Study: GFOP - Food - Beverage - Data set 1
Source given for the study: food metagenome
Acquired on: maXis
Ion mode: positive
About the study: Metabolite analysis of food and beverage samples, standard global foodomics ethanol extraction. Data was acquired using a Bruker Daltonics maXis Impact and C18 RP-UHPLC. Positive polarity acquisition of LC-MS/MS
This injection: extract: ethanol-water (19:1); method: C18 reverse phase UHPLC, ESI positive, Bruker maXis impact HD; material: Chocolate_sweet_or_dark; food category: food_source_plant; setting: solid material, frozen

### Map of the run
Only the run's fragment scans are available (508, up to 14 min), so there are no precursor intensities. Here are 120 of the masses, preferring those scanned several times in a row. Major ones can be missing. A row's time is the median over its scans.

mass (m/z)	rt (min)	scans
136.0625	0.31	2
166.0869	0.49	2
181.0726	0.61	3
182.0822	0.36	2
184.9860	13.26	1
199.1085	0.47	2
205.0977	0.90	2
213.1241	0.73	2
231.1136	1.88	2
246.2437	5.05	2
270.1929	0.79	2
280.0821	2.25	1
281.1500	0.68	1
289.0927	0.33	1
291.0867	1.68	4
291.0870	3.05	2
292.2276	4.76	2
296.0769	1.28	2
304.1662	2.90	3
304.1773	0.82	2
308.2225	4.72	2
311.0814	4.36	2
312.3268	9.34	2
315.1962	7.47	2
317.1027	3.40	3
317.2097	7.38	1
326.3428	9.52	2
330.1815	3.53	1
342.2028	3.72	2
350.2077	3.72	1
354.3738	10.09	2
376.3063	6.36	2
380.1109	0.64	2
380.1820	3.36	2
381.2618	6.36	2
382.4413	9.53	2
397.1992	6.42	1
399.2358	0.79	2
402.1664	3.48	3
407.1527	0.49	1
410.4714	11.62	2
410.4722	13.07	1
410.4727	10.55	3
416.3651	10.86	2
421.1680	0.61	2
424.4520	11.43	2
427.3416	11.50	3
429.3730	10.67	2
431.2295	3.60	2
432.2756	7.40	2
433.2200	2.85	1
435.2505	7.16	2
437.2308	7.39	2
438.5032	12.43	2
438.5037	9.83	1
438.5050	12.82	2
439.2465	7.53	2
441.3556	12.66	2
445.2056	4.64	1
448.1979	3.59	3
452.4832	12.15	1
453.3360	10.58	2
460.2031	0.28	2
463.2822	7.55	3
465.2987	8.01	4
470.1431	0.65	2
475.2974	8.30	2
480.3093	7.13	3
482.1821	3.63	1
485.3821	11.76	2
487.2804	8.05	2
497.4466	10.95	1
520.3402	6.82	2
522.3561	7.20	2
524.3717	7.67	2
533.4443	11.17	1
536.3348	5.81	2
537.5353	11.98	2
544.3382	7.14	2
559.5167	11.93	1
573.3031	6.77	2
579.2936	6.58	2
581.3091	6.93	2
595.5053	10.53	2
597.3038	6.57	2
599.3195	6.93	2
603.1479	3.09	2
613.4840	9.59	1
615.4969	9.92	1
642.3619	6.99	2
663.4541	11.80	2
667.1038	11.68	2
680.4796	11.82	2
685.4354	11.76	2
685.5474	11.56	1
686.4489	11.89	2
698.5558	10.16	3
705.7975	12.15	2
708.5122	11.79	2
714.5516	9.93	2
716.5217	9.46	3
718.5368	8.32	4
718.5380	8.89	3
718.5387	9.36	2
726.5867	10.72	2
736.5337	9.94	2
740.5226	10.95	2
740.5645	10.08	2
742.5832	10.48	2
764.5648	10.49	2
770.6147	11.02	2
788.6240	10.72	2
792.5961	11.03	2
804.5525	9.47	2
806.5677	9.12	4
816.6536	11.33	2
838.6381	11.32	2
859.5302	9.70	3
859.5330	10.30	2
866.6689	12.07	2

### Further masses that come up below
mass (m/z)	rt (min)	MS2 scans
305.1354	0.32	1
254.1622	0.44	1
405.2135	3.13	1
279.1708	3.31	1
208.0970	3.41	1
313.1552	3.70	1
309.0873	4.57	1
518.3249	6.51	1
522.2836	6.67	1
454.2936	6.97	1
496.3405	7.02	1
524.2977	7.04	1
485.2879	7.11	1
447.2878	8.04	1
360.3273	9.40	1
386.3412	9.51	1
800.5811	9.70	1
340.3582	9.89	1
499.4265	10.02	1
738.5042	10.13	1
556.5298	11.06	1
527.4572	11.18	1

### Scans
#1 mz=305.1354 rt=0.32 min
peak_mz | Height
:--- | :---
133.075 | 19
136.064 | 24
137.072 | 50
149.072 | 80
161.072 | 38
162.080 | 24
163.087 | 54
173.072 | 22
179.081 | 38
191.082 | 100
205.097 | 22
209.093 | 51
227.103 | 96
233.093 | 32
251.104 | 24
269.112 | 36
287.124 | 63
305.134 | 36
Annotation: [M+H]+ of C12H20N2O7. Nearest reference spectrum Deoxyfructosazine, OCC(O)C(O)Cc1cnc(C(O)C(O)C(O)CO)cn1; the fit is partial, so an isomer is as likely. (Organoheterocyclic compounds / Diazines).
Peak assignments:
- 136.064 = C7H8N2O+•
- 137.072 = C7H9N2O+
- 149.072 = C8H9N2O+
- 161.072 = C9H9N2O+
- 162.080 = C9H10N2O+•
- 163.087 = C9H11N2O+
- 173.072 = C10H9N2O+
- 191.082 = C10H11N2O2+
- 209.093 = C10H13N2O3+
- 227.103 = C10H15N2O4+ (C2H6O3 lost)
- 233.093 = C12H13N2O3+
- 287.124 = C12H19N2O6+ (H2O lost)
- 305.134 = precursor

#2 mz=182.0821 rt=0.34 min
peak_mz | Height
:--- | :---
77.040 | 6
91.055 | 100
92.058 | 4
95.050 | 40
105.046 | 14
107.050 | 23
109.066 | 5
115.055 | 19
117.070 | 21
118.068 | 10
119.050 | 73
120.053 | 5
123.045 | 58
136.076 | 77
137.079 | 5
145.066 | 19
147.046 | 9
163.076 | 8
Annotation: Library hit: Tyrosine; C9H11NO3; [M+H]+; NC(Cc1ccc(O)cc1)C(=O)O. Compound class: Organic acids and derivatives > Carboxylic acids and derivatives.
Peak assignments:
- 77.040 = C6H5+ phenyl
- 91.055 = C7H7+ benzyl/tropylium
- 95.050 = C6H7O+ (C3H5NO2 lost)
- 107.050 = C7H7O+ hydroxybenzyl
- 109.066 = C7H9O+ (C2H3NO2 lost)
- 119.050 = C8H7O+ (CH5NO2 lost)
- 123.045 = C7H7O2+ (C2H5NO lost)
- 136.076 = C8H10NO+ tyrosine immonium
- 147.046 = C9H7O2+ (H2O + NH3 lost)

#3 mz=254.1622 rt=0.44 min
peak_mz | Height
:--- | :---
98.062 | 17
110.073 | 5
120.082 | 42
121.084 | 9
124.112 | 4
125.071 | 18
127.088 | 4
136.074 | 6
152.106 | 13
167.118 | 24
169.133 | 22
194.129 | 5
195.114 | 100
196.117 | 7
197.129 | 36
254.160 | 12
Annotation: [M+H]+ of C11H19N5O2; a weak lead is Verpacamide A, NC(N)=NCCCC1NC(=O)C2CCCN2C1=O or something close to it. (p = 0.62).
Peak assignments:
- 110.073 = C5H8N3+
- 120.082 = C8H10N+
- 124.112 = C8H14N+
- 125.071 = C6H9N2O+
- 127.088 = C6H11N2O+
- 152.106 = C7H12N4+•
- 167.118 = C9H15N2O+ (C2H5N3O lost)
- 194.129 = C10H16N3O+ (CH4N2O lost)
- 195.114 = C10H15N2O2+ (CH5N3 lost)
- 197.129 = C10H17N2O2+ (CH3N3 lost)
- 254.160 = precursor

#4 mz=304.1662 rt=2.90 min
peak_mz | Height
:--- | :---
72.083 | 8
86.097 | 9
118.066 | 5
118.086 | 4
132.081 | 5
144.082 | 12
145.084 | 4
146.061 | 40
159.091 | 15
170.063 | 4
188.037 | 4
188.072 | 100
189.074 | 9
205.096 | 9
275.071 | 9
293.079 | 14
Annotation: [M+H]+ of C16H21N3O3; a weak lead is tryptophylvaline, CC(C)C(NC(=O)C(N)Cc1c[nH]c2ccccc12)C(=O)O or something close to it. (p = 0.67). Likely class: Carboxylic acids and derivatives. A better scan would help confirm this.
Peak assignments:
- 86.097 = C5H12N+
- 118.066 = C8H8N+
- 132.081 = C9H10N+
- 144.082 = C10H10N+
- 146.061 = C9H8NO+
- 188.072 = C11H10NO2+

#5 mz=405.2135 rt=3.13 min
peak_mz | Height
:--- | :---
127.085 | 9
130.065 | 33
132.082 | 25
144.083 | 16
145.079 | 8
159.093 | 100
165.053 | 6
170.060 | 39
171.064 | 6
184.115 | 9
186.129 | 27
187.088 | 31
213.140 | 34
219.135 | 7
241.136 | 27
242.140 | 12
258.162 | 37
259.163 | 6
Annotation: [M+H]+ of C20H28N4O5; a weak lead is CC(C)C(NC(=O)C(N)Cc1c[nH]c2ccccc12)C(=O)NC(C(=O)O)C(C)O or something close to it. (p = 0.64).
Peak assignments:
- 130.065 = C9H8N+
- 132.082 = C9H10N+
- 159.093 = C10H11N2+
- 170.060 = C11H8NO+
- 186.129 = C13H16N+
- 187.088 = C11H11N2O+
- 213.140 = C14H17N2+
- 219.135 = C9H19N2O4+
- 241.136 = C15H17N2O+
- 258.162 = C15H20N3O+

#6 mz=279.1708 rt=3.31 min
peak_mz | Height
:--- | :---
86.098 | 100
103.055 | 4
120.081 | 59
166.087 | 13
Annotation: [M+H]+, C15H22N2O3, CC(C)CC(N)C(=O)NC(Cc1ccccc1)C(=O)O, H-Leu-Phe-OH [level 2] Isomers are not excluded. Belongs to Organic acids and derivatives / Carboxylic acids and derivatives.
Peak assignments:
- 86.098 = C5H12N+
- 120.081 = C8H10N+
- 166.087 = C9H12NO2+

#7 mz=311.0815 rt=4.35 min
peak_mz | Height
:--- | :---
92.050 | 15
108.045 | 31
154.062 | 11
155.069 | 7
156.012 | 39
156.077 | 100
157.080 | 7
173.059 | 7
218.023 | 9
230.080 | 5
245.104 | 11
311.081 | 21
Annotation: [M+H]+ of C12H14N4O4S, probably Sulfadimethoxine, COc1cc(NS(=O)(=O)c2ccc(N)cc2)nc(OC)n1. (p = 0.79). Likely class: Benzene and substituted derivatives.
Candidates for C12H14N4O4S [M+H]+, with the chance of each:
- Sulfadimethoxine, COc1cc(NS(=O)(=O)c2ccc(N)cc2)nc(OC)n1: 0.79
- sulphamoprine, COc1cc(OC)nc(NS(=O)(=O)c2ccc(N)cc2)n1: 0.09
- Sulfadoxine, COc1ncnc(NS(=O)(=O)c2ccc(N)cc2)c1OC: 0.05
- other: 0.07
Peak assignments:
- 92.050 = C6H6N+
- 108.045 = C6H6NO+
- 154.062 = C6H8N3O2+
- 156.012 = C6H6NO2S+
- 156.077 = C6H10N3O2+
- 218.023 = C6H8N3O4S+ (C6H7N lost)
- 245.104 = C12H13N4O2+ (H2O2S lost)
- 311.081 = precursor

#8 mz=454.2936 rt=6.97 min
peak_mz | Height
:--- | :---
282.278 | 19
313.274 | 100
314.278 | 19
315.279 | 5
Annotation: Lipid: LPE 16:0 (C21H44NO7P, [M+H]+).
Peak assignments:
- 313.274 = C19H37O3+

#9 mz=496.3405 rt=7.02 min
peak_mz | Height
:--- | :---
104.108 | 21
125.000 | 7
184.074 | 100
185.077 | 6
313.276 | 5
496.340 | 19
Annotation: Level 3: LPC 16:0 | C24H50NO7P | [M+H]+.
Peak assignments:
- 104.108 = C5H14NO+
- 125.000 = C2H6O4P+
- 184.074 = C5H15NO4P+
- 313.276 = C19H37O3+
- 496.340 = precursor

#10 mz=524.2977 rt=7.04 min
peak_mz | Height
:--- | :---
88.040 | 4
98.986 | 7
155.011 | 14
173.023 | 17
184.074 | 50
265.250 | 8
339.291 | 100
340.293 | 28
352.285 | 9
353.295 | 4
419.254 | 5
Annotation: Tentatively the lipid LPS 18:1 (C24H46NO9P, [M+H]+). (p = 0.66).
Peak assignments:
- 88.040 = C3H6NO2+
- 98.986 = H4O4P+
- 155.011 = C3H8O5P+
- 184.074 = C5H15NO4P+
- 339.291 = C21H39O3+
- 352.285 = C21H38NO3+

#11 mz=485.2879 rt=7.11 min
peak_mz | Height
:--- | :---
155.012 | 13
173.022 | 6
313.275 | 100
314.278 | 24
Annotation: [M+H]+ of LPG 16:0, C22H45O9P; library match, given at the level the spectrum supports. (lysophosphatidylglycerol).
Peak assignments:
- 155.012 = C3H8O5P+
- 173.022 = C3H10O6P+
- 313.275 = C19H37O3+

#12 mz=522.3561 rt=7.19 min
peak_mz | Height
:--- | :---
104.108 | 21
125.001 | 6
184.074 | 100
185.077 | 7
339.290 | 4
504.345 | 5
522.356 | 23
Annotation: [M+H]+ of LPC 18:1, C26H52NO7P (rule-based lipid annotation).
Peak assignments:
- 104.108 = C5H14NO+
- 125.001 = C2H6O4P+
- 184.074 = C5H15NO4P+
- 339.290 = C21H39O3+
- 504.345 = C26H51NO6P+ (H2O lost)
- 522.356 = precursor

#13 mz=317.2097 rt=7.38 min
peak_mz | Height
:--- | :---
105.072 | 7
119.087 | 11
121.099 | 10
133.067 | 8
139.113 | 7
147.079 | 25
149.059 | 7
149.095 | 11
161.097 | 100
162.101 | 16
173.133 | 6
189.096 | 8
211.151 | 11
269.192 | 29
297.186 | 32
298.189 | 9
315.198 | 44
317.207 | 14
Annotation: Tentatively the lipid FA 18:3;O (C18H30O3, [M+Na]+). Another ion of the same compound would help confirm this. (p = 0.65).
Peak assignments:
- 119.087 = C9H11+
- 139.113 = C9H15O+
- 147.079 = C8H12NaO+
- 149.095 = C8H14NaO+
- 161.097 = C11H13O+
- 173.133 = C13H17+
- 317.207 = precursor

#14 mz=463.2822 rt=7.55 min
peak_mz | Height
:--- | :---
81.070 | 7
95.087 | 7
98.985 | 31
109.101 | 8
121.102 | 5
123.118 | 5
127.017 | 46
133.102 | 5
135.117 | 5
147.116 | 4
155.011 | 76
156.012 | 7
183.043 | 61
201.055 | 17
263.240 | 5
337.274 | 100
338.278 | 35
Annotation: [M+H]+ of C23H43O7P; a weak lead is CCCCCC=CCC=CCCCCCCCC(=O)OCC(O)COP(=O)(O)OCC or something close to it. (p = 0.52). Likely class: Glycerophospholipids.
Candidates for C23H43O7P [M+H]+, with the chance of each:
- CCCCCC=CCC=CCCCCCCCC(=O)OCC(O)COP(=O)(O)OCC: 0.41
- CCCCCC=CCC=CCCCCCCCC(=O)OC(CO)COP(=O)(O)OCC (in silico): 0.05
- other: 0.54
Peak assignments:
- 81.070 = C6H9+
- 98.985 = H4O4P+
- 109.101 = C8H13+
- 121.102 = C9H13+
- 123.118 = C9H15+
- 127.017 = C2H8O4P+
- 133.102 = C10H13+
- 135.117 = C10H15+
- 155.011 = C3H8O5P+
- 183.043 = C5H12O5P+
- 201.055 = C12H9O3+
- 337.274 = C21H37O3+

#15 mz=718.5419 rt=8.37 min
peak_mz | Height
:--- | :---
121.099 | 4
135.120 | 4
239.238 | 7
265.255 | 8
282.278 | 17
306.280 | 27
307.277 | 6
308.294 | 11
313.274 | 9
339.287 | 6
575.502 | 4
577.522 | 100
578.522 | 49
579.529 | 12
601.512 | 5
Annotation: [M+H]+ of PE 34:1, C39H76NO8P (rule-based lipid annotation).
Peak assignments:
- 239.238 = C16H31O+
- 306.280 = C20H36NO+
- 313.274 = C19H37O3+
- 577.522 = C37H69O4+

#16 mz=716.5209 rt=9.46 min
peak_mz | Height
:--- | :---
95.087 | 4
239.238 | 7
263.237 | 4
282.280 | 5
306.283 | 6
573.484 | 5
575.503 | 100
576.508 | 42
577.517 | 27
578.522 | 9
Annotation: PE 34:2, C39H74NO8P, [M+H]+; phosphatidylethanolamine by its class-specific fragments.
Peak assignments:
- 239.238 = C16H31O+
- 263.237 = C18H31O+
- 282.280 = C18H36NO+
- 575.503 = C37H67O4+

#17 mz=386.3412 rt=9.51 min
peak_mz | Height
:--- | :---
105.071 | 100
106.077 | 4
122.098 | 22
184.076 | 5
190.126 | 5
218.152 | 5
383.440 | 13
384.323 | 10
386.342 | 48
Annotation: Tentatively the lipid FA 18:1 amide of phenethylamine (C26H43NO, [M+H]+). (p = 0.64).
Peak assignments:
- 105.071 = C8H9+
- 122.098 = C8H12N+
- 386.342 = precursor

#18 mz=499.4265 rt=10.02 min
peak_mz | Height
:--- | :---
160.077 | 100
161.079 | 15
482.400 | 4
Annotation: Putatively N-behenoyl-5-hydroxytryptamide (C32H54N2O2, [M+H]+): CCCCCCCCCCCCCCCCCCCCCC(=O)NCCc1c[nH]c2ccc(O)cc12 Branching and double-bond position are not determined by this spectrum. Belongs to Organoheterocyclic compounds / Indoles and derivatives.
Peak assignments:
- 160.077 = C10H10NO+
- 482.400 = C32H52NO2+ (NH3 lost)

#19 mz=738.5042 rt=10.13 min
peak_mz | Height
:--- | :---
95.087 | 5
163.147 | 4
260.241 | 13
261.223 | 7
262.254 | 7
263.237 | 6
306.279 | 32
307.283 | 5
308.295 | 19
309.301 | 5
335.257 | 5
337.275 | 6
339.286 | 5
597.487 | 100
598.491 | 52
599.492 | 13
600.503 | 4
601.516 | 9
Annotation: phosphatidylethanolamine; PE 36:5; C41H72NO8P; [M+H]+.
Peak assignments:
- 95.087 = C7H11+
- 261.223 = C18H29O+
- 262.254 = C18H32N+
- 263.237 = C18H31O+
- 306.279 = C20H36NO+
- 308.295 = C20H38NO+
- 337.275 = C21H37O3+
- 600.503 = C38H66NO4+

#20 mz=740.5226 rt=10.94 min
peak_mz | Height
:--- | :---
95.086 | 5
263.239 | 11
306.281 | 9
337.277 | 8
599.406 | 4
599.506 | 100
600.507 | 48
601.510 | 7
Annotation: PE 36:4, C41H74NO8P, [M+H]+; phosphatidylethanolamine by its class-specific fragments.
Peak assignments:
- 95.086 = C7H11+
- 263.239 = C18H31O+
- 306.281 = C20H36NO+
- 599.506 = C39H67O4+

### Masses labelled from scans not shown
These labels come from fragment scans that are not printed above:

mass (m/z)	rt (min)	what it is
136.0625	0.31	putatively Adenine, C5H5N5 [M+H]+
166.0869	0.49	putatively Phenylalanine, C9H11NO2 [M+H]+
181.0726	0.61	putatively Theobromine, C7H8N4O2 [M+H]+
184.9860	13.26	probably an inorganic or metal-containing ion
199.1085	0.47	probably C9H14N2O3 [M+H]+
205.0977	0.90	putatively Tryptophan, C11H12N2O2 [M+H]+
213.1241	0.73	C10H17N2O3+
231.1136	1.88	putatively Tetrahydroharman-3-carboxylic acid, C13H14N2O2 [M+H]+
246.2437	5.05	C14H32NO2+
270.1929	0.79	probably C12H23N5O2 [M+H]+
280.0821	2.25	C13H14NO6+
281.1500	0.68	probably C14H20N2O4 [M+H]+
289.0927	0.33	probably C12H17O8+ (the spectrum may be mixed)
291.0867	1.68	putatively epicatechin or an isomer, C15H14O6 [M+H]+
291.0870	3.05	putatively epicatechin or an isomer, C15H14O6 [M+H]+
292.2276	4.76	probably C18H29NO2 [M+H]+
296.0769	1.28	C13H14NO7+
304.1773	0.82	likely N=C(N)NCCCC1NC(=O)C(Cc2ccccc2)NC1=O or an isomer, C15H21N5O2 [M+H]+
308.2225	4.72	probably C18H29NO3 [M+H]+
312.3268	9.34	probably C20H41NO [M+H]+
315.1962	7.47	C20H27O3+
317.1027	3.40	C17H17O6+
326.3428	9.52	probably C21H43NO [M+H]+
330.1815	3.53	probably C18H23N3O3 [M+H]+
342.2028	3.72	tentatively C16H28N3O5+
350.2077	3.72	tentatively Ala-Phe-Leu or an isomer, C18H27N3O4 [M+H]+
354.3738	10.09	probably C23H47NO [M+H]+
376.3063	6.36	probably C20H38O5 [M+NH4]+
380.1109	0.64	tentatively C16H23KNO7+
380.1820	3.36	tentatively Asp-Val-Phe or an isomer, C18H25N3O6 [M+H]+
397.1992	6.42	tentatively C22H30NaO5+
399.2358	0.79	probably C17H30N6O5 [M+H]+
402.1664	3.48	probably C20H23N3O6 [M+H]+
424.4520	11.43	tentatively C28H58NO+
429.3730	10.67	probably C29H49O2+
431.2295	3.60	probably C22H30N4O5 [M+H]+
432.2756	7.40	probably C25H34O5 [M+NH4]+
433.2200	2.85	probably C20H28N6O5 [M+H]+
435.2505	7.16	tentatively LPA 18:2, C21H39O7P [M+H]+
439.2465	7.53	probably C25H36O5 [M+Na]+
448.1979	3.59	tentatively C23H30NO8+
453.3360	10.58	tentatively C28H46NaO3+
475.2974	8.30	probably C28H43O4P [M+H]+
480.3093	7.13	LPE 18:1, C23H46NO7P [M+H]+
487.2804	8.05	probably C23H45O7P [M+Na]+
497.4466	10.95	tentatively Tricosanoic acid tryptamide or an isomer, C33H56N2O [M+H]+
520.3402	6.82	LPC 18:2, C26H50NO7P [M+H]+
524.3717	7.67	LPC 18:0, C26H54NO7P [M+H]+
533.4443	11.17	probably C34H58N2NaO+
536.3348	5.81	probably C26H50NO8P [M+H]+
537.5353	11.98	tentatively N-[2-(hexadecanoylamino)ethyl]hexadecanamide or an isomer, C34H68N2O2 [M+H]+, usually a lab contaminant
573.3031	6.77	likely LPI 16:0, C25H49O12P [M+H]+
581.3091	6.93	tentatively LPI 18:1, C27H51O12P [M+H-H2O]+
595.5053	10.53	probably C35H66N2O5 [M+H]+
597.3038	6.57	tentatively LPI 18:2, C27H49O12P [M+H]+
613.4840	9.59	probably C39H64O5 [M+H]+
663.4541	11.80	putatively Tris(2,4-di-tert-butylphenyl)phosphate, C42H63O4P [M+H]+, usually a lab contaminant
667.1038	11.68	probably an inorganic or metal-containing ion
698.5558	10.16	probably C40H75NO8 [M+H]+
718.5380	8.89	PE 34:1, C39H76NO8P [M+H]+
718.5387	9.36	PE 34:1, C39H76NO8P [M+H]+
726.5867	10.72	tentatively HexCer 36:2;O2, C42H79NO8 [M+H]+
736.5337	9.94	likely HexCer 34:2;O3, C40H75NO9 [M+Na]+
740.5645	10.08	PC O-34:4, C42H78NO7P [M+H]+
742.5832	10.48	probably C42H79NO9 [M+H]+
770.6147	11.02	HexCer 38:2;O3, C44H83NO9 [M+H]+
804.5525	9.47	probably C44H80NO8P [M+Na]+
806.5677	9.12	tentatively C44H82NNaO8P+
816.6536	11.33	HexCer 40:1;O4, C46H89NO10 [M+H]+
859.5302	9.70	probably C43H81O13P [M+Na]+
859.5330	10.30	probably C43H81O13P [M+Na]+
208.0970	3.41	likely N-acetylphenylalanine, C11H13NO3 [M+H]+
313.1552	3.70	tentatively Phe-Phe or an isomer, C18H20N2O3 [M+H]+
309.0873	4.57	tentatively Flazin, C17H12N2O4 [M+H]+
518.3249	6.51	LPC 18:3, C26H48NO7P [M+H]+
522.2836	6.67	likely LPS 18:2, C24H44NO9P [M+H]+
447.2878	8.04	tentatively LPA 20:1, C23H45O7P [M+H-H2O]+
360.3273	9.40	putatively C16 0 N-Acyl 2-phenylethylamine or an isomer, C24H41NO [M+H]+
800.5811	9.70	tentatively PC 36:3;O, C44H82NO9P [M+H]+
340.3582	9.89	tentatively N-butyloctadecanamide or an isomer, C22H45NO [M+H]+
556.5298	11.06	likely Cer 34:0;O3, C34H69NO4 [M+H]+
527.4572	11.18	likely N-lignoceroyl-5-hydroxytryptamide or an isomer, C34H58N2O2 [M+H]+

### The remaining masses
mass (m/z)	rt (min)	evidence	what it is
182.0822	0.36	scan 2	putatively Tyrosine, C9H11NO3 [M+H]+
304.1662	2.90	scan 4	tentatively tryptophylvaline or an isomer, C16H21N3O3 [M+H]+
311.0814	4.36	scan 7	likely Sulfadimethoxine, C12H14N4O4S [M+H]+, often an added standard
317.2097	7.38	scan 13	tentatively FA 18:3;O, C18H30O3 [M+Na]+
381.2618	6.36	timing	probably [M+Na]+ of the molecule that gives 376.3063 (C20H38O5)
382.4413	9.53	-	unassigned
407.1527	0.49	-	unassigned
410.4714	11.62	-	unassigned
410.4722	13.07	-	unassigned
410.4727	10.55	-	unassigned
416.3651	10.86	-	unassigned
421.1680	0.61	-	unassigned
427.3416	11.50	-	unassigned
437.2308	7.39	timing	probably [M+Na]+ of the molecule that gives 432.2756 (C25H34O5)
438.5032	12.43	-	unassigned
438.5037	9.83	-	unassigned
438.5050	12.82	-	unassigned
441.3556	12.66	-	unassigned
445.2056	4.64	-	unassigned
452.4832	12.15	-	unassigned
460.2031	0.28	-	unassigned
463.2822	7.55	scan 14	tentatively CCCCCC=CCC=CCCCCCCCC(=O)OCC(O)COP(=O)(O)OCC or an isomer, C23H43O7P [M+H]+
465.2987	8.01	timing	probably [M+H]+ of the molecule that gives 447.2878 (tentatively LPA 20:1)
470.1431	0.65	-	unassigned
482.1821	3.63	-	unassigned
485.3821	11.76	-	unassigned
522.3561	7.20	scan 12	LPC 18:1, C26H52NO7P [M+H]+
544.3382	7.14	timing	probably [M+Na]+ of the molecule that gives 522.3561 (LPC 18:1)
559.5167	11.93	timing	probably [M+Na]+ of the molecule that gives 537.5353 (tentatively N-[2-(hexadecanoylamino)ethyl]hexadecanamide or an isomer), usually a lab contaminant
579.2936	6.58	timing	probably [M+H-H2O]+ of the molecule that gives 597.3038 (tentatively LPI 18:2)
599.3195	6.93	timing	probably [M+H]+ of the molecule that gives 581.3091 (tentatively LPI 18:1)
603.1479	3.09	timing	probably [2M+Na]+ of the molecule that gives 291.0870 (putatively epicatechin or an isomer)
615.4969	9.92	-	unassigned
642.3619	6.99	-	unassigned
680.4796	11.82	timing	probably [M+NH4]+ of the molecule that gives 663.4541 (putatively Tris(2,4-di-tert-butylphenyl)phosphate), usually a lab contaminant
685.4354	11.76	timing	probably [M+Na]+ of the molecule that gives 663.4541 (putatively Tris(2,4-di-tert-butylphenyl)phosphate), usually a lab contaminant
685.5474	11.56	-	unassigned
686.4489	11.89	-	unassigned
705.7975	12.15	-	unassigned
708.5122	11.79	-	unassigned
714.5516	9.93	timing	probably [M+H]+ of the molecule that gives 736.5337 (likely HexCer 34:2;O3)
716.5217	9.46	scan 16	PE 34:2, C39H74NO8P [M+H]+
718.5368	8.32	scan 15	PE 34:1, C39H76NO8P [M+H]+
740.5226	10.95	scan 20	PE 36:4, C41H74NO8P [M+H]+
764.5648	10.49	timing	probably [M+Na]+ of the molecule that gives 742.5832 (C42H79NO9)
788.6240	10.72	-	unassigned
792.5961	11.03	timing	probably [M+Na]+ of the molecule that gives 770.6147 (HexCer 38:2;O3)
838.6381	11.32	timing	probably [M+Na]+ of the molecule that gives 816.6536 (HexCer 40:1;O4)
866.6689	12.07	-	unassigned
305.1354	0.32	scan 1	tentatively Deoxyfructosazine or an isomer, C12H20N2O7 [M+H]+
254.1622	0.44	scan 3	tentatively Verpacamide A or an isomer, C11H19N5O2 [M+H]+
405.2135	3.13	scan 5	tentatively CC(C)C(NC(=O)C(N)Cc1c[nH]c2ccccc12)C(=O)NC(C(=O)O)C(C)O or an isomer, C20H28N4O5 [M+H]+
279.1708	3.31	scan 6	putatively H-Leu-Phe-OH or an isomer, C15H22N2O3 [M+H]+
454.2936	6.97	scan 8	LPE 16:0, C21H44NO7P [M+H]+
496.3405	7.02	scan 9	LPC 16:0, C24H50NO7P [M+H]+
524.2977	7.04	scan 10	tentatively LPS 18:1, C24H46NO9P [M+H]+
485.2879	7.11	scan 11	putatively LPG 16:0, C22H45O9P [M+H]+
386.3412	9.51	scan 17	tentatively FA 18:1 amide of phenethylamine, C26H43NO [M+H]+
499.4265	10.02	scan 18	putatively N-behenoyl-5-hydroxytryptamide or an isomer, C32H54N2O2 [M+H]+
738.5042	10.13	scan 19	PE 36:5, C41H72NO8P [M+H]+

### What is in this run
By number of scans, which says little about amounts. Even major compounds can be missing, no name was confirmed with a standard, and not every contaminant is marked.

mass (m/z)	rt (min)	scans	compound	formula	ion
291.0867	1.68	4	putatively epicatechin or an isomer	C15H14O6	[M+H]+
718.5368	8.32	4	PE 34:1	C39H76NO8P	[M+H]+
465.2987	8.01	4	tentatively LPA 20:1	C23H45O7P	probably [M+H]+
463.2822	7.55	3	tentatively CCCCCC=CCC=CCCCCCCCC(=O)OCC(O)COP(=O)(O)OCC or an isomer	C23H43O7P	[M+H]+
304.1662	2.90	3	tentatively tryptophylvaline or an isomer	C16H21N3O3	[M+H]+
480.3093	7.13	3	LPE 18:1	C23H46NO7P	[M+H]+
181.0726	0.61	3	putatively Theobromine	C7H8N4O2	[M+H]+
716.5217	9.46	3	PE 34:2	C39H74NO8P	[M+H]+
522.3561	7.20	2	LPC 18:1	C26H52NO7P	[M+H]+
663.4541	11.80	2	putatively Tris(2,4-di-tert-butylphenyl)phosphate, usually a lab contaminant	C42H63O4P	[M+H]+
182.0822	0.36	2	putatively Tyrosine	C9H11NO3	[M+H]+
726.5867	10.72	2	tentatively HexCer 36:2;O2	C42H79NO8	[M+H]+
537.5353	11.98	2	tentatively N-[2-(hexadecanoylamino)ethyl]hexadecanamide or an isomer, usually a lab contaminant	C34H68N2O2	[M+H]+
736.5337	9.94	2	likely HexCer 34:2;O3	C40H75NO9	[M+Na]+
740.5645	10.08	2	PC O-34:4	C42H78NO7P	[M+H]+
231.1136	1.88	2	putatively Tetrahydroharman-3-carboxylic acid	C13H14N2O2	[M+H]+
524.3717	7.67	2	LPC 18:0	C26H54NO7P	[M+H]+
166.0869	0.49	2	putatively Phenylalanine	C9H11NO2	[M+H]+
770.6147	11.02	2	HexCer 38:2;O3	C44H83NO9	[M+H]+
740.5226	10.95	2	PE 36:4	C41H74NO8P	[M+H]+
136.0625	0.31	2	putatively Adenine	C5H5N5	[M+H]+
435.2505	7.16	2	tentatively LPA 18:2	C21H39O7P	[M+H]+
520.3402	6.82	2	LPC 18:2	C26H50NO7P	[M+H]+
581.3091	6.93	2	tentatively LPI 18:1	C27H51O12P	[M+H-H2O]+
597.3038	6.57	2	tentatively LPI 18:2	C27H49O12P	[M+H]+
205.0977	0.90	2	putatively Tryptophan	C11H12N2O2	[M+H]+
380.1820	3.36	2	tentatively Asp-Val-Phe or an isomer	C18H25N3O6	[M+H]+
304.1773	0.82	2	likely N=C(N)NCCCC1NC(=O)C(Cc2ccccc2)NC1=O or an isomer	C15H21N5O2	[M+H]+
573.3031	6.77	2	likely LPI 16:0	C25H49O12P	[M+H]+
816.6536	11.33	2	HexCer 40:1;O4	C46H89NO10	[M+H]+
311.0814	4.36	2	likely Sulfadimethoxine, often an added standard	C12H14N4O4S	[M+H]+
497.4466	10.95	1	tentatively Tricosanoic acid tryptamide or an isomer	C33H56N2O	[M+H]+
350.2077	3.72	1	tentatively Ala-Phe-Leu or an isomer	C18H27N3O4	[M+H]+
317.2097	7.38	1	tentatively FA 18:3;O	C18H30O3	[M+Na]+
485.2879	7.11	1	putatively LPG 16:0	C22H45O9P	[M+H]+
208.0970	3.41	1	likely N-acetylphenylalanine	C11H13NO3	[M+H]+
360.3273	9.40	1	putatively C16 0 N-Acyl 2-phenylethylamine or an isomer	C24H41NO	[M+H]+
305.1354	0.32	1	tentatively Deoxyfructosazine or an isomer	C12H20N2O7	[M+H]+
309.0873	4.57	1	tentatively Flazin	C17H12N2O4	[M+H]+
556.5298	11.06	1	likely Cer 34:0;O3	C34H69NO4	[M+H]+
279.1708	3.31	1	putatively H-Leu-Phe-OH or an isomer	C15H22N2O3	[M+H]+
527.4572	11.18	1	likely N-lignoceroyl-5-hydroxytryptamide or an isomer	C34H58N2O2	[M+H]+
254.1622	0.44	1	tentatively Verpacamide A or an isomer	C11H19N5O2	[M+H]+
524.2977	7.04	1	tentatively LPS 18:1	C24H46NO9P	[M+H]+
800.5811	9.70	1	tentatively PC 36:3;O	C44H82NO9P	[M+H]+
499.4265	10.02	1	putatively N-behenoyl-5-hydroxytryptamide or an isomer	C32H54N2O2	[M+H]+
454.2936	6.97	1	LPE 16:0	C21H44NO7P	[M+H]+
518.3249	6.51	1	LPC 18:3	C26H48NO7P	[M+H]+
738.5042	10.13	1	PE 36:5	C41H72NO8P	[M+H]+
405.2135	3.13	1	tentatively CC(C)C(NC(=O)C(N)Cc1c[nH]c2ccccc12)C(=O)NC(C(=O)O)C(C)O or an isomer	C20H28N4O5	[M+H]+
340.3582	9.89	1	tentatively N-butyloctadecanamide or an isomer	C22H45NO	[M+H]+
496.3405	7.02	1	LPC 16:0	C24H50NO7P	[M+H]+
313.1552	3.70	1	tentatively Phe-Phe or an isomer	C18H20N2O3	[M+H]+
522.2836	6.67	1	likely LPS 18:2	C24H44NO9P	[M+H]+
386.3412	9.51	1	tentatively FA 18:1 amide of phenethylamine	C26H43NO	[M+H]+